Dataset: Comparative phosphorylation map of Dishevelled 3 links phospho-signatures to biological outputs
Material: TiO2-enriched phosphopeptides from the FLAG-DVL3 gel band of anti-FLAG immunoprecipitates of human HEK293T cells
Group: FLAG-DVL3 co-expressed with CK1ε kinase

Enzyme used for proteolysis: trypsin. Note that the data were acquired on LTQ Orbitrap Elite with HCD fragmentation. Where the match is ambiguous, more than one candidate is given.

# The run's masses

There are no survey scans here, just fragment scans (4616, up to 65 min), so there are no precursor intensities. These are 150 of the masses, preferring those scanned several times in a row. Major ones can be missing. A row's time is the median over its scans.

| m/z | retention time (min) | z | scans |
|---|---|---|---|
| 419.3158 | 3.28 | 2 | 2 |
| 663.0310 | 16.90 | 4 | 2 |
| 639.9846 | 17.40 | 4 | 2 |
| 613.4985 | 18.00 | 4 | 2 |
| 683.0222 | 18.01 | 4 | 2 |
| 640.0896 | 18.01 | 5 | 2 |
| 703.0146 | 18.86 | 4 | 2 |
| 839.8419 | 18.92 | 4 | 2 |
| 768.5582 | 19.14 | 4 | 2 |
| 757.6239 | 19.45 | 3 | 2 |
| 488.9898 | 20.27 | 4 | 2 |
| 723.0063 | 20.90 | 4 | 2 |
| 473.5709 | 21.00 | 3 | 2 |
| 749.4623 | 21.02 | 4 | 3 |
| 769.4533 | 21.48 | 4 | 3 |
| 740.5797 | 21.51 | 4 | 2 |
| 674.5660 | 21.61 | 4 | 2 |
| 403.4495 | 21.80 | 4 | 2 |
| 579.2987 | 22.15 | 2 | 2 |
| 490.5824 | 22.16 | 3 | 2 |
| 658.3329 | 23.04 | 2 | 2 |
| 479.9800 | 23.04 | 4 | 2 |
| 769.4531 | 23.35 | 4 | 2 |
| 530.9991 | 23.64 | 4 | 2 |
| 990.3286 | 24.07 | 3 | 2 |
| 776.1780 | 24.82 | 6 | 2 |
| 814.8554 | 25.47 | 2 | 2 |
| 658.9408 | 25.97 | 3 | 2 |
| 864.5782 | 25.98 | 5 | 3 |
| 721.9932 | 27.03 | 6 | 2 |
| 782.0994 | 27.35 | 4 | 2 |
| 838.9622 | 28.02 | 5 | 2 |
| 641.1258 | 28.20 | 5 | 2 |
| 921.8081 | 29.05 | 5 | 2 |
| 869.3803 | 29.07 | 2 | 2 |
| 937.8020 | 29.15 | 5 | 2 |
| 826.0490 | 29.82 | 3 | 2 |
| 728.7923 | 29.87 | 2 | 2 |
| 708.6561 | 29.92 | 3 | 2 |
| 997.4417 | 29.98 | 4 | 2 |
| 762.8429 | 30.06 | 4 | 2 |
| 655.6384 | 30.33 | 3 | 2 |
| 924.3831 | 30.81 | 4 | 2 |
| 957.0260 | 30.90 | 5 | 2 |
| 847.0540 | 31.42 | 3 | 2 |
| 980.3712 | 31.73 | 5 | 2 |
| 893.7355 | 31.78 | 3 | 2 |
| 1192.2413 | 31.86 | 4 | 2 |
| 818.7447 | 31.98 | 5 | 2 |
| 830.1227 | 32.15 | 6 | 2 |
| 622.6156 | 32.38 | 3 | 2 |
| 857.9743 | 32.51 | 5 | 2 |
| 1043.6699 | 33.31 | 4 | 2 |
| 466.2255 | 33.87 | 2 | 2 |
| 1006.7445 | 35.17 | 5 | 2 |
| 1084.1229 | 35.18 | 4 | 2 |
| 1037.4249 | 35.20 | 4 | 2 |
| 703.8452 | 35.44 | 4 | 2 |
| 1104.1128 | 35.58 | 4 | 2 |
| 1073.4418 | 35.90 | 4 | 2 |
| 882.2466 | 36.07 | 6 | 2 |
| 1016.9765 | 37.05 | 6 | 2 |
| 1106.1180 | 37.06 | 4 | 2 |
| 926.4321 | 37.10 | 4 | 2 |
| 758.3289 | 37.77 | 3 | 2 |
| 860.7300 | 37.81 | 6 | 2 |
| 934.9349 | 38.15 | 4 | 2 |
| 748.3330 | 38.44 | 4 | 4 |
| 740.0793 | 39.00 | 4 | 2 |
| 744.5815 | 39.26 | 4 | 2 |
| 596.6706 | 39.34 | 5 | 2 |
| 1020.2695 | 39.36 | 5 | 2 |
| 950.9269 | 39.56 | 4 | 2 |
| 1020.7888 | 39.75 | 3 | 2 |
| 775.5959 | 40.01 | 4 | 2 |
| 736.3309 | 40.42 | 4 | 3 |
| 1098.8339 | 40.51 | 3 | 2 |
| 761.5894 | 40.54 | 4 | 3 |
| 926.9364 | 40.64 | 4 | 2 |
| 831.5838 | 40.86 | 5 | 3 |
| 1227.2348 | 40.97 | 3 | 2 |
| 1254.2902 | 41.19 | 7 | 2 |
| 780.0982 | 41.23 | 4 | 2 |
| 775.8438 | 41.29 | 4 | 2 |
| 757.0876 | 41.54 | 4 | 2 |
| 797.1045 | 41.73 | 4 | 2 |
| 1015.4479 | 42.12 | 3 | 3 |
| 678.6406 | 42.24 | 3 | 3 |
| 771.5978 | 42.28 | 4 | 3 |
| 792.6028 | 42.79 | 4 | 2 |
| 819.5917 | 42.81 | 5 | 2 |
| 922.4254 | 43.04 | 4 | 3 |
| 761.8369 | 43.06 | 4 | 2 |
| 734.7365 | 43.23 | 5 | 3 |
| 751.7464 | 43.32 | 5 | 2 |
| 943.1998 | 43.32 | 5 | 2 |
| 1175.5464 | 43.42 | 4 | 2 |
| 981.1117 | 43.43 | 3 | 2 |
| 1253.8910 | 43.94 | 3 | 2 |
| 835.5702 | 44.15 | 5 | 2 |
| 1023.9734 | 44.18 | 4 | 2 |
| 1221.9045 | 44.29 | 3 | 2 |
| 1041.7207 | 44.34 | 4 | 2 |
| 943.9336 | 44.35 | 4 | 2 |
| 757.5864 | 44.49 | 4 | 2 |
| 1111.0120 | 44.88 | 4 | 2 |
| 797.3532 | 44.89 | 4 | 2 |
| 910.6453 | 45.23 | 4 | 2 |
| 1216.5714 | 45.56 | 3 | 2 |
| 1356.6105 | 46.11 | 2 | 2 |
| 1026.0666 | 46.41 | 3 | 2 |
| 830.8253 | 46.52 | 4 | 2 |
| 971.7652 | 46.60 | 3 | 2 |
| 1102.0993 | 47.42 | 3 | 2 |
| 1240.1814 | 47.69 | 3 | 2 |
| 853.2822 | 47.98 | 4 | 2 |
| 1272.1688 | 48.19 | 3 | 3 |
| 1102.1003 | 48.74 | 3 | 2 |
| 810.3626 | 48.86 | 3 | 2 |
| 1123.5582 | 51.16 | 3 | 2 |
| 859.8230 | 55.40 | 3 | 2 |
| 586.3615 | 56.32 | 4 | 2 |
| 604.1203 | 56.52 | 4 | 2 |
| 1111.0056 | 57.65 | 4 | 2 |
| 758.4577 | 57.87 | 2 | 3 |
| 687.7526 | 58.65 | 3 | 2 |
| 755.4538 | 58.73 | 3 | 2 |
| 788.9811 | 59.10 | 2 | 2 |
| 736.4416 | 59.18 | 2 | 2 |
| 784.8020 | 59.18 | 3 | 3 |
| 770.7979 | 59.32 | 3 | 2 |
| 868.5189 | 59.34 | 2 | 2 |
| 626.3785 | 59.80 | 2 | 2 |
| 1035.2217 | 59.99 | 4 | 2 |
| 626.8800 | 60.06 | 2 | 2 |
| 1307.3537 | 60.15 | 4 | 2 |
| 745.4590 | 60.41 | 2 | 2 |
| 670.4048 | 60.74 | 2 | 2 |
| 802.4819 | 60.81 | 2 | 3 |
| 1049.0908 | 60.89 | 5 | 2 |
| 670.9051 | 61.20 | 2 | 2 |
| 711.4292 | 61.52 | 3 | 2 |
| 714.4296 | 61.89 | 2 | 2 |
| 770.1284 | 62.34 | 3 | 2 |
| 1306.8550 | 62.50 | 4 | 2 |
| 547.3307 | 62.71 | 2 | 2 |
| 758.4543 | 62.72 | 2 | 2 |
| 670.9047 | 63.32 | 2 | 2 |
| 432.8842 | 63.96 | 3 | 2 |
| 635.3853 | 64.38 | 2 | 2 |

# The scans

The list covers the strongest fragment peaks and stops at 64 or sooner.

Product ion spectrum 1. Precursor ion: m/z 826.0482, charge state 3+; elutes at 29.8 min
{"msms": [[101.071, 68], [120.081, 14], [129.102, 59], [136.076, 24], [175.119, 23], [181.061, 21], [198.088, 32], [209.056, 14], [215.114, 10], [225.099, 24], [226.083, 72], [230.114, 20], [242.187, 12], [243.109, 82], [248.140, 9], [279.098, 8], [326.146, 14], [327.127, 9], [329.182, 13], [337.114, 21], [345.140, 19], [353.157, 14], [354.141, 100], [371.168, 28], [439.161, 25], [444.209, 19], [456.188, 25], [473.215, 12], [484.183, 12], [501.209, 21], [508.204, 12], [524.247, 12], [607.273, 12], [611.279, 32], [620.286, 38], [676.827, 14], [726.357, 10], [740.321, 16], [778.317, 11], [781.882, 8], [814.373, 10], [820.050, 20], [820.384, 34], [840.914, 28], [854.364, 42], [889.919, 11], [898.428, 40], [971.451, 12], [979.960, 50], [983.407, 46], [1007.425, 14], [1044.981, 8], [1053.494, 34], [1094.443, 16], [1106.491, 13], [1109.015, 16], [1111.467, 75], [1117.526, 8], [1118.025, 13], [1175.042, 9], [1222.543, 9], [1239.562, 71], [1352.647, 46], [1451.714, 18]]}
Ranked matches:
1. QNQFYDTQVIKQENESGYER, 0.99
Ions assigned: a1 101.071; Imm-F 120.081; Imm-Y 136.076; y1 175.119; a2 215.114; b2-H2O 225.099; b2-NH3 226.083; internal-TQ 230.114; internal-IK 242.187; b2 243.109; internal-YD 279.098; internal-DTQ-H2O 327.127; internal-TQV 329.182; internal-DTQ 345.140; b3-H2O 353.157; b3-NH3 354.141; b3 371.168; internal-DTQV 444.209; b4-NH3 501.209; internal-YDTQ 508.204; y4 524.247; y5 611.279; y10 2+ 620.286; y11 2+ 676.827; y12 2+ 726.357; y6 740.321; b6-H2O 778.317; y13-NH3 2+ 781.882; prec-H2O 3+ 820.050; prec-NH3 3+ 820.384; y14 2+ 840.914; y7 854.364; y15-NH3 2+ 889.919; y15 2+ 898.428; y16-NH3 2+ 971.451; y16 2+ 979.960; y8 983.407; b8-H2O 1007.425; y17-NH3 2+ 1044.981; y17 2+ 1053.494; y9-NH3 1094.443; b9-H2O 1106.491; y18-NH3 2+ 1109.015; y9 1111.467; y18 2+ 1117.526; y18 2+ M+1 1118.025; y10-NH3 1222.543; y10 1239.562; y11 1352.647; y12 1451.714

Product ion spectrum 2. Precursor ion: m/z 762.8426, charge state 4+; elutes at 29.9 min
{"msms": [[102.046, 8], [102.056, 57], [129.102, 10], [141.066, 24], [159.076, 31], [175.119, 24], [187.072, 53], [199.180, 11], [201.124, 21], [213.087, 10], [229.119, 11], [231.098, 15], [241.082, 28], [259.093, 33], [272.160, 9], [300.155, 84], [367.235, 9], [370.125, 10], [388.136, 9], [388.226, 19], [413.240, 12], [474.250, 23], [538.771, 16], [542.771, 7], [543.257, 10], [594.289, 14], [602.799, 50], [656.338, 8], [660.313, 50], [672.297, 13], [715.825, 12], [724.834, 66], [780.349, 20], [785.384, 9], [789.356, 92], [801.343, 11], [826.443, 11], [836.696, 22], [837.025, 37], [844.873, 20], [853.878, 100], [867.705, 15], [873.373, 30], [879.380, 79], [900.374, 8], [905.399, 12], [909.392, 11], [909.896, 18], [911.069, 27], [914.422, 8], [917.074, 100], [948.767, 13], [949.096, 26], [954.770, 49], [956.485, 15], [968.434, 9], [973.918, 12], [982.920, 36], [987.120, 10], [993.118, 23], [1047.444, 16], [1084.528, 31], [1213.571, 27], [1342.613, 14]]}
Ranked matches:
1. ADLLQREEEEEEEEDQEGDRETTIR, 0.99
Ions assigned: Imm-E 102.056; a2 159.076; y1 175.119; b2 187.072; internal-DL-CO 201.124; internal-ET-H2O 213.087; internal-DL 229.119; internal-ET 231.098; internal-EE-H2O 241.082; internal-EE 259.093; a3 272.160; b3 300.155; internal-EEE-H2O 370.125; internal-EEE 388.136; y6 2+ 388.226; b4 413.240; y8 2+ 474.250; y9 2+ 538.771; b9 2+ 542.771; internal-QREE 543.257; y10-NH3 2+ 594.289; y10 2+ 602.799; y11 2+ 660.313; y12-H2O 2+ 715.825; y12 2+ 724.834; y13-H2O 2+ 780.349; y13 2+ 789.356; b7 826.443; y20 3+ 836.696; y20 3+ M+1 837.025; y14-H2O 2+ 844.873; y14 2+ 853.878; y21 3+ 879.380; y15-H2O 2+ 909.392; y15-H2O 2+ M+1 909.896; y22 3+ 917.074; y23 3+ 954.770; y16-H2O 2+ 973.918; y16 2+ 982.920; y24 3+ 993.118; y17 2+ 1047.444; b9 1084.528; b10 1213.571; b11 1342.613

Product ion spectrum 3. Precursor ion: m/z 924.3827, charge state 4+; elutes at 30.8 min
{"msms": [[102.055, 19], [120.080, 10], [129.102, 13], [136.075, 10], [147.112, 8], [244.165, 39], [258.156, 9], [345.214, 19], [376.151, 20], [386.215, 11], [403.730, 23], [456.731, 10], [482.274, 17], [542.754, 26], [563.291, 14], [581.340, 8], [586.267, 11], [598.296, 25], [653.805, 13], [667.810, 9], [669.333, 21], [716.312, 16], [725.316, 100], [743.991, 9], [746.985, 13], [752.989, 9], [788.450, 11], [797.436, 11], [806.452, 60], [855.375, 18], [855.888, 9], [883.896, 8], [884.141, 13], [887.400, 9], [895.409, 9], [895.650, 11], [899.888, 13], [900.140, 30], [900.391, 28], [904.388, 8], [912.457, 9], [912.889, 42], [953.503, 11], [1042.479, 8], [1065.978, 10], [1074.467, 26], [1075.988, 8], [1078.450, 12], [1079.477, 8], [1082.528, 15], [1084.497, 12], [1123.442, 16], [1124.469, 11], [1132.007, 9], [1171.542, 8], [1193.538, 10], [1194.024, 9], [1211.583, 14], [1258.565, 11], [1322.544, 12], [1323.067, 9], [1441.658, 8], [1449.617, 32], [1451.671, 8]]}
Ranked matches:
1. TRQPDAKDGDSYDPYDFS[Phospho]DTEEEM[Oxidation]PQVHTPK, 0.95
Ions assigned: Imm-E 102.055; Imm-F 120.080; y1-H2O 129.102; Imm-Y 136.075; y1 147.112; y2 244.165; b2 258.156; y3 345.214; internal-YDP 376.151; b3 386.215; y7 2+ 403.730; b8 2+ 456.731; y4 482.274; b10 2+ 542.754; internal-PQVHT 563.291; y5 581.340; b11 2+ 586.267; b5 598.296; b12 2+ 667.810; b6 669.333; b13-H2O 2+ 716.312; b13 2+ 725.316; y7-H2O 788.450; b7 797.436; y7 806.452; b15 2+ 855.375; prec-H3PO4 4+ 899.888; prec-H3PO4 4+ M+1 900.140; prec-H3PO4 4+ M+2 900.391; b16-NH3 2+ 904.388; b8 912.457; b16 2+ 912.889; y18-H3PO4 2+ 1074.467; b19-H3PO4 2+ 1078.450; y9 1082.528; b10 1084.497; y18 2+ 1123.442; b11 1171.542; y10 1211.583; b23-H3PO4 2+ 1322.544; y12 1441.658; b13 1449.617

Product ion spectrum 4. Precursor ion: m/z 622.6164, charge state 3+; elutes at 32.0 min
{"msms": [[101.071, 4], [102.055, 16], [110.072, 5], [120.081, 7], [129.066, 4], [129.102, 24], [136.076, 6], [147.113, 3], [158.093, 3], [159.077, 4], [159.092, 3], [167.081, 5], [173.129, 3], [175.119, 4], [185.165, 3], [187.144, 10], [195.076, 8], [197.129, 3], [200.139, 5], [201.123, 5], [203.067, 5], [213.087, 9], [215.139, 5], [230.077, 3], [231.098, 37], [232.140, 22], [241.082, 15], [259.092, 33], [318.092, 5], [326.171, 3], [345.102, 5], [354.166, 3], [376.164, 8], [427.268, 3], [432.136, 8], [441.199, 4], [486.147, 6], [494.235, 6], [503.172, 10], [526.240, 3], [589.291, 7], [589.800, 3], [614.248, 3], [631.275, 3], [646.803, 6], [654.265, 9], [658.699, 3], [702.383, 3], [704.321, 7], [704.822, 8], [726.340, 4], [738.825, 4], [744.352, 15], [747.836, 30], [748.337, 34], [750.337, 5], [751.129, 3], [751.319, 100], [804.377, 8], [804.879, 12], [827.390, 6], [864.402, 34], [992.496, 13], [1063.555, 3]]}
Ranked matches:
1. EEISDDNAKLPC[Carbamidomethyl]FN[Deamidated]GR, 0.98
Ions assigned: a1 102.055; Imm-F 120.081; y1-NH3 158.093; internal-IS-CO 173.129; y1 175.119; internal-AK 200.139; internal-IS 201.123; internal-SD 203.067; internal-DN 230.077; a2 231.098; y2 232.140; b2-H2O 241.082; b2 259.092; internal-SDD 318.092; internal-DDN 345.102; b3-H2O 354.166; y6 2+ 376.164; internal-NAKL 427.268; internal-SDDN 432.136; b4-H2O 441.199; y4 494.235; y10 2+ 589.291; y11 2+ 646.803; y5 654.265; y12 2+ 704.321; y12 2+ M+1 704.822; y13-H2O 2+ 738.825; y13 2+ 747.836; y13 2+ M+1 748.337; y6 751.319; y14 2+ 804.377; y14 2+ M+1 804.879; y7 864.402; y8 992.496

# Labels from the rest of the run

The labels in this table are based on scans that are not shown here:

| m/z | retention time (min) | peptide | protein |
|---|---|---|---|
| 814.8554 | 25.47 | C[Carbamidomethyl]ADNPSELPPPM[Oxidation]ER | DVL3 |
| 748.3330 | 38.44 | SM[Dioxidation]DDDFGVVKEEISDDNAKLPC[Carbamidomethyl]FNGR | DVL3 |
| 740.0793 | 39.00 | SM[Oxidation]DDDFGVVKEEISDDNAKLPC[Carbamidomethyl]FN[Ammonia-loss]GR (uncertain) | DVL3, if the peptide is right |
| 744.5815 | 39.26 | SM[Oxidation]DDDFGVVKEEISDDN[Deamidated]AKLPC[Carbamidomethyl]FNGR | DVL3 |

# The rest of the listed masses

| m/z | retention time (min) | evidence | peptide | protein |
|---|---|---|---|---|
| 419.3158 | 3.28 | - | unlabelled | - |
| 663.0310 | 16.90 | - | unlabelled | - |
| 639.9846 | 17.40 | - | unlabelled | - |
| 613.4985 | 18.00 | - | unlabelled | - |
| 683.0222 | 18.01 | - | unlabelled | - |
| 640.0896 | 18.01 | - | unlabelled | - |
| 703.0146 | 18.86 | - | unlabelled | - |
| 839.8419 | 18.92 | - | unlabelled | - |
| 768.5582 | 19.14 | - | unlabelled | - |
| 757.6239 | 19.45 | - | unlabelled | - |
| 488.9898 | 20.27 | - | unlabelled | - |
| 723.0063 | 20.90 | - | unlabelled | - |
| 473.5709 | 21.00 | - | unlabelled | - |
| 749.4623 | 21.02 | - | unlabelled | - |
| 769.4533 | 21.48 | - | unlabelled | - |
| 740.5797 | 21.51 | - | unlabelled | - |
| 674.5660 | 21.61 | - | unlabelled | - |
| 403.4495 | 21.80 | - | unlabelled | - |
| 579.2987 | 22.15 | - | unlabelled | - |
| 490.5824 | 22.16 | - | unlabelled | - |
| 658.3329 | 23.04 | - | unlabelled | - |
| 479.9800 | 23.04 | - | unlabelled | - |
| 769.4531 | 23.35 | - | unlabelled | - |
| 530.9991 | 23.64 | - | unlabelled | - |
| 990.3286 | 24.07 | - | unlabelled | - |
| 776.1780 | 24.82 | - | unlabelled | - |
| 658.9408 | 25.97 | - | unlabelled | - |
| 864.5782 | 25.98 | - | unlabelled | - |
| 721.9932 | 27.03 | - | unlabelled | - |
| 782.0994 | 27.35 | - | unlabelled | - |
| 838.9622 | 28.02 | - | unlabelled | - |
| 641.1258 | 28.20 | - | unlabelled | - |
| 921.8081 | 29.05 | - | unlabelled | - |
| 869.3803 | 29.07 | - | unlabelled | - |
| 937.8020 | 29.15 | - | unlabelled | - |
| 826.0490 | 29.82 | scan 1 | QNQFYDTQVIKQENESGYER | HNRNPUL1 |
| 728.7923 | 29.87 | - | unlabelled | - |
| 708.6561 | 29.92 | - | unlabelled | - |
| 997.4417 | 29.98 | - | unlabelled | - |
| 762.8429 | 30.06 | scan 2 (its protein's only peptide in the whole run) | ADLLQREEEEEEEEDQEGDRETTIR | PWP2 (rests on one peptide) |
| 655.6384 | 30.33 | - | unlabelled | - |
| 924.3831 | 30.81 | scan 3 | TRQPDAKDGDSYDPYDFS[Phospho]DTEEEM[Oxidation]PQVHTPK | MCM3 |
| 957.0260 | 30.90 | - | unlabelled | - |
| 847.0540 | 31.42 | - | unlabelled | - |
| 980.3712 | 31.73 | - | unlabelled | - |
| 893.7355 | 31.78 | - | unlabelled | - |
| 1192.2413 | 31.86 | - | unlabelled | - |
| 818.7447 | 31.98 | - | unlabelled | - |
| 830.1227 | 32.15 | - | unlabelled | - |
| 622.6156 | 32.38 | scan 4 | EEISDDNAKLPC[Carbamidomethyl]FN[Deamidated]GR | DVL3 |
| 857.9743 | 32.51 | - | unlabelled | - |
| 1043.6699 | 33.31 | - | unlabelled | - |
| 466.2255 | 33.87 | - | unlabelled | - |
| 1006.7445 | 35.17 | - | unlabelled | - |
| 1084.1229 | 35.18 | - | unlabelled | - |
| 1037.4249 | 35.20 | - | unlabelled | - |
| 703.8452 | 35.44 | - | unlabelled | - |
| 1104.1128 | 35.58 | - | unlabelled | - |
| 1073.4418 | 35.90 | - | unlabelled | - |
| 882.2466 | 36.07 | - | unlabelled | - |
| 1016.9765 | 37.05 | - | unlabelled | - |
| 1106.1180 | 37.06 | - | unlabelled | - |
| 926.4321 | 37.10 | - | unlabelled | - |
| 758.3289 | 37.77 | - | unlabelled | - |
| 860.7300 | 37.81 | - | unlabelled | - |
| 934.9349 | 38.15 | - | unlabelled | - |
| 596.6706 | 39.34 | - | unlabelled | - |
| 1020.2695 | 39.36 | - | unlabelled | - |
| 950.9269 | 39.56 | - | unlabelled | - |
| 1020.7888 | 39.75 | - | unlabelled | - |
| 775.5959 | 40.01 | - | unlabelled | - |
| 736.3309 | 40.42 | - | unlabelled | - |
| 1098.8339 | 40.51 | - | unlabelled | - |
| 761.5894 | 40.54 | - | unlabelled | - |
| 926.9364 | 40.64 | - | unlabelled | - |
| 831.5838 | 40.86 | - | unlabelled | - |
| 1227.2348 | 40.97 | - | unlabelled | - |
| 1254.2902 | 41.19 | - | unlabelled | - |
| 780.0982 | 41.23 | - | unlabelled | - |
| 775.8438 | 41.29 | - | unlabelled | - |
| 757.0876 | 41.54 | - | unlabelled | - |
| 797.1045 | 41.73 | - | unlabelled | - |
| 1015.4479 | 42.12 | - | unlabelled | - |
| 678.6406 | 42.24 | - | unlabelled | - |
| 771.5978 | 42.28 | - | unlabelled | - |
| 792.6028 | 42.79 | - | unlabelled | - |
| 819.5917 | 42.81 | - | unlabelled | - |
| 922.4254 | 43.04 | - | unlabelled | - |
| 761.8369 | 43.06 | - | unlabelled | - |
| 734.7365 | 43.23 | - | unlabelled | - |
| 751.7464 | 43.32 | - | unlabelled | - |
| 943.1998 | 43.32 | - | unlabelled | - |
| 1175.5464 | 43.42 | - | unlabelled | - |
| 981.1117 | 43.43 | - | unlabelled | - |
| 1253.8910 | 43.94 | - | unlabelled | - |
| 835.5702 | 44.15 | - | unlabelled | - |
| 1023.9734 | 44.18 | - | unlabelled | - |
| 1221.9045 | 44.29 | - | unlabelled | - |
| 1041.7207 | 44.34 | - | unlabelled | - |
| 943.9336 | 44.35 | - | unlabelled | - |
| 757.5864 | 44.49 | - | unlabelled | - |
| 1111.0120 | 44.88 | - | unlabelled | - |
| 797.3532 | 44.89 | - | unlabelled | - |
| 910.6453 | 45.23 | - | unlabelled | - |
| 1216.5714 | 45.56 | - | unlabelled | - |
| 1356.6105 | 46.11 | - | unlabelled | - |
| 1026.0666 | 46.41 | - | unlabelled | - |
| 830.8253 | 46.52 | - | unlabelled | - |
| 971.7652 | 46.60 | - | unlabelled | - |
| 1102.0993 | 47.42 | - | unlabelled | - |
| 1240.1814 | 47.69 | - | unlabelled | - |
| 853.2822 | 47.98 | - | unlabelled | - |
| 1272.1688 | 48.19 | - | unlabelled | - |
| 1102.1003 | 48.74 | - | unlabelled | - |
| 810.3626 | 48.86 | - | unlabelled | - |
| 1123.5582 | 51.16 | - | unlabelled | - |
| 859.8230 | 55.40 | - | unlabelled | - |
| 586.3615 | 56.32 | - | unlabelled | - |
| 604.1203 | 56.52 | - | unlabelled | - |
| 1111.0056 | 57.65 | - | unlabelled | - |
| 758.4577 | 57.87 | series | probably an ethoxylated polymer, one of a series 44.026 Da apart in neutral mass | - |
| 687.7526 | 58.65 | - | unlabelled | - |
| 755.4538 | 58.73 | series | probably an ethoxylated polymer, one of a series 44.026 Da apart in neutral mass | - |
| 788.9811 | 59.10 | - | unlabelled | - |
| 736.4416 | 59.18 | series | probably an ethoxylated polymer, one of a series 44.026 Da apart in neutral mass | - |
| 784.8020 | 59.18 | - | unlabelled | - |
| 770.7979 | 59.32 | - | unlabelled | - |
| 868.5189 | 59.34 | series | probably an ethoxylated polymer, one of a series 44.026 Da apart in neutral mass | - |
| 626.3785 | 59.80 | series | probably an ethoxylated polymer, one of a series 44.026 Da apart in neutral mass | - |
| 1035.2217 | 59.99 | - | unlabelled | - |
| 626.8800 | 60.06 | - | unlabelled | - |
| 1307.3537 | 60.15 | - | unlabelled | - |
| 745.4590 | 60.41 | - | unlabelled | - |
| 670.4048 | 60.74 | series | probably an ethoxylated polymer, one of a series 44.026 Da apart in neutral mass | - |
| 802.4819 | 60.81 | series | probably an ethoxylated polymer, one of a series 44.026 Da apart in neutral mass | - |
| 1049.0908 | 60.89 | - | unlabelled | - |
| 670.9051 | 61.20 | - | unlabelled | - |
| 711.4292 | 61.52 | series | probably an ethoxylated polymer, one of a series 44.026 Da apart in neutral mass | - |
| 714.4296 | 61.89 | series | probably an ethoxylated polymer, one of a series 44.026 Da apart in neutral mass | - |
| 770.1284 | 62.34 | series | probably an ethoxylated polymer, one of a series 44.026 Da apart in neutral mass | - |
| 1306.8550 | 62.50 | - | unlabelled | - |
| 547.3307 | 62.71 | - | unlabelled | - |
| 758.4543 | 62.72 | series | probably an ethoxylated polymer, one of a series 44.026 Da apart in neutral mass | - |
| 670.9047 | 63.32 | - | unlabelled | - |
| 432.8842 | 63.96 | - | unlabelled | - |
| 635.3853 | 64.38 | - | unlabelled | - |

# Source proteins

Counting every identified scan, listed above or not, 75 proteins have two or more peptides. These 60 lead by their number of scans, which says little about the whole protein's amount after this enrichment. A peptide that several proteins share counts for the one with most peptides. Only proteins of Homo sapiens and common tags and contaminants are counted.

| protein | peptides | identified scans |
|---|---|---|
| Segment polarity protein dishevelled homolog DVL-3 (DVL3, Q92997) | 47 | 100 |
| Heterogeneous nuclear ribonucleoprotein U-like protein 1 (HNRNPUL1, Q9BUJ2) | 17 | 21 |
| Heterogeneous nuclear ribonucleoprotein U (HNRNPU, Q00839) | 14 | 20 |
| Pre-mRNA-splicing factor CWC22 homolog (CWC22, Q9HCG8) | 14 | 17 |
| Poly [ADP-ribose] polymerase 1 (PARP1, P09874) | 12 | 13 |
| Transcription intermediary factor 1-beta (TRIM28, Q13263) | 10 | 13 |
| DNA replication licensing factor MCM3 (MCM3, P25205) | 10 | 12 |
| Eukaryotic translation initiation factor 3 subunit C (EIF3C, Q99613) | 9 | 11 |
| Keratin, type II cytoskeletal 1 (KRT1, P04264), a common contaminant | 10 | 10 |
| ATP-citrate synthase (ACLY, P53396) | 8 | 9 |
| Peptidyl-prolyl cis-trans isomerase G (PPIG, Q13427) | 8 | 8 |
| Serrate RNA effector molecule homolog (SRRT, Q9BXP5) | 8 | 8 |
| Pre-mRNA-splicing factor ATP-dependent RNA helicase DHX16 (DHX16, O60231) | 7 | 7 |
| Keratin, type I cytoskeletal 10 (KRT10, P13645), a common contaminant | 7 | 7 |
| ATP-binding cassette sub-family F member 1 (ABCF1, Q8NE71) | 6 | 7 |
| Rho guanine nucleotide exchange factor 2 (ARHGEF2, Q92974) | 5 | 7 |
| Matrin-3 (MATR3, P43243) | 5 | 7 |
| Staphylococcal nuclease domain-containing protein 1 (SND1, Q7KZF4) | 5 | 6 |
| E3 ubiquitin-protein ligase BRE1A (RNF20, Q5VTR2) | 5 | 6 |
| Exosome complex exonuclease RRP44 (DIS3, Q9Y2L1) | 5 | 6 |
| 116 kDa U5 small nuclear ribonucleoprotein component (EFTUD2, Q15029) | 4 | 6 |
| Ubiquitin-ribosomal protein eL40 fusion protein (UBA52, P62987) (or a close relative) | 4 | 6 |
| La-related protein 4 (LARP4, Q71RC2) | 4 | 6 |
| Probable ATP-dependent RNA helicase DDX10 (DDX10, Q13206) | 5 | 5 |
| DNA replication licensing factor MCM2 (MCM2, P49736) | 5 | 5 |
| Albumin (ALB, P02769, Bos taurus), a common contaminant | 5 | 5 |
| Neutral alpha-glucosidase AB (GANAB, Q14697) | 4 | 4 |
| Keratin, type I cytoskeletal 9 (KRT9, P35527), a common contaminant | 4 | 4 |
| RNA-binding protein EWS (EWSR1, Q01844) | 4 | 4 |
| Kinesin-1 heavy chain (KIF5B, P33176) | 4 | 4 |
| Heat shock protein 105 kDa (HSPH1, Q92598) | 4 | 4 |
| RNA cytosine C(5)-methyltransferase NSUN2 (NSUN2, Q08J23) | 4 | 4 |
| Double-stranded RNA-specific adenosine deaminase (ADAR, P55265) | 4 | 4 |
| Zinc finger CCHC domain-containing protein 8 (ZCCHC8, Q6NZY4) | 4 | 4 |
| ATP-dependent DNA/RNA helicase DHX36 (DHX36, Q9H2U1) | 4 | 4 |
| YTH domain-containing protein 1 (YTHDC1, Q96MU7) | 4 | 4 |
| Chymotrypsinogen A (P00766, Bos taurus), a common contaminant | 4 | 4 |
| Heat shock 70 kDa protein 4 (HSPA4, P34932) | 3 | 4 |
| DNA replication licensing factor MCM6 (MCM6, Q14566) | 3 | 4 |
| RNA-binding protein 15 (RBM15, Q96T37) | 3 | 3 |
| Death domain-associated protein 6 (DAXX, Q9UER7) | 3 | 3 |
| Helicase-like transcription factor (HLTF, Q14527) | 3 | 3 |
| Heterogeneous nuclear ribonucleoprotein U-like protein 2 (HNRNPUL2, Q1KMD3) | 3 | 3 |
| SH3 and PX domain-containing protein 2B (SH3PXD2B, A1X283) | 3 | 3 |
| Cell division cycle 5-like protein (CDC5L, Q99459) | 3 | 3 |
| ATP-dependent RNA helicase DDX24 (DDX24, Q9GZR7) | 3 | 3 |
| Eukaryotic translation initiation factor 3 subunit B (EIF3B, P55884) | 3 | 3 |
| Ubiquitin-like modifier-activating enzyme 1 (UBA1, P22314) | 3 | 3 |
| Bromodomain-containing protein 2 (BRD2, P25440) | 3 | 3 |
| Keratin, type II cytoskeletal 2 epidermal (KRT2, P35908), a common contaminant | 3 | 3 |
| RNA cytidine acetyltransferase (NAT10, Q9H0A0) | 3 | 3 |
| RNA-binding protein 25 (RBM25, P49756) | 3 | 3 |
| Nucleolar protein 14 (NOP14, P78316) | 2 | 3 |
| HMG box transcription factor BBX (BBX, Q8WY36) | 2 | 2 |
| Casein kinase I isoform epsilon (CSNK1E, P49674) | 2 | 2 |
| Zinc finger CCCH domain-containing protein 11A (ZC3H11A, O75152) | 2 | 2 |
| Cleavage and polyadenylation specificity factor subunit 2 (CPSF2, Q9P2I0) | 2 | 2 |
| Protein MCM10 homolog (MCM10, Q7L590) | 2 | 2 |
| Pre-mRNA-processing factor 6 (PRPF6, O94906) | 2 | 2 |
| Serine/arginine repetitive matrix protein 2 (SRRM2, Q9UQ35) | 2 | 2 |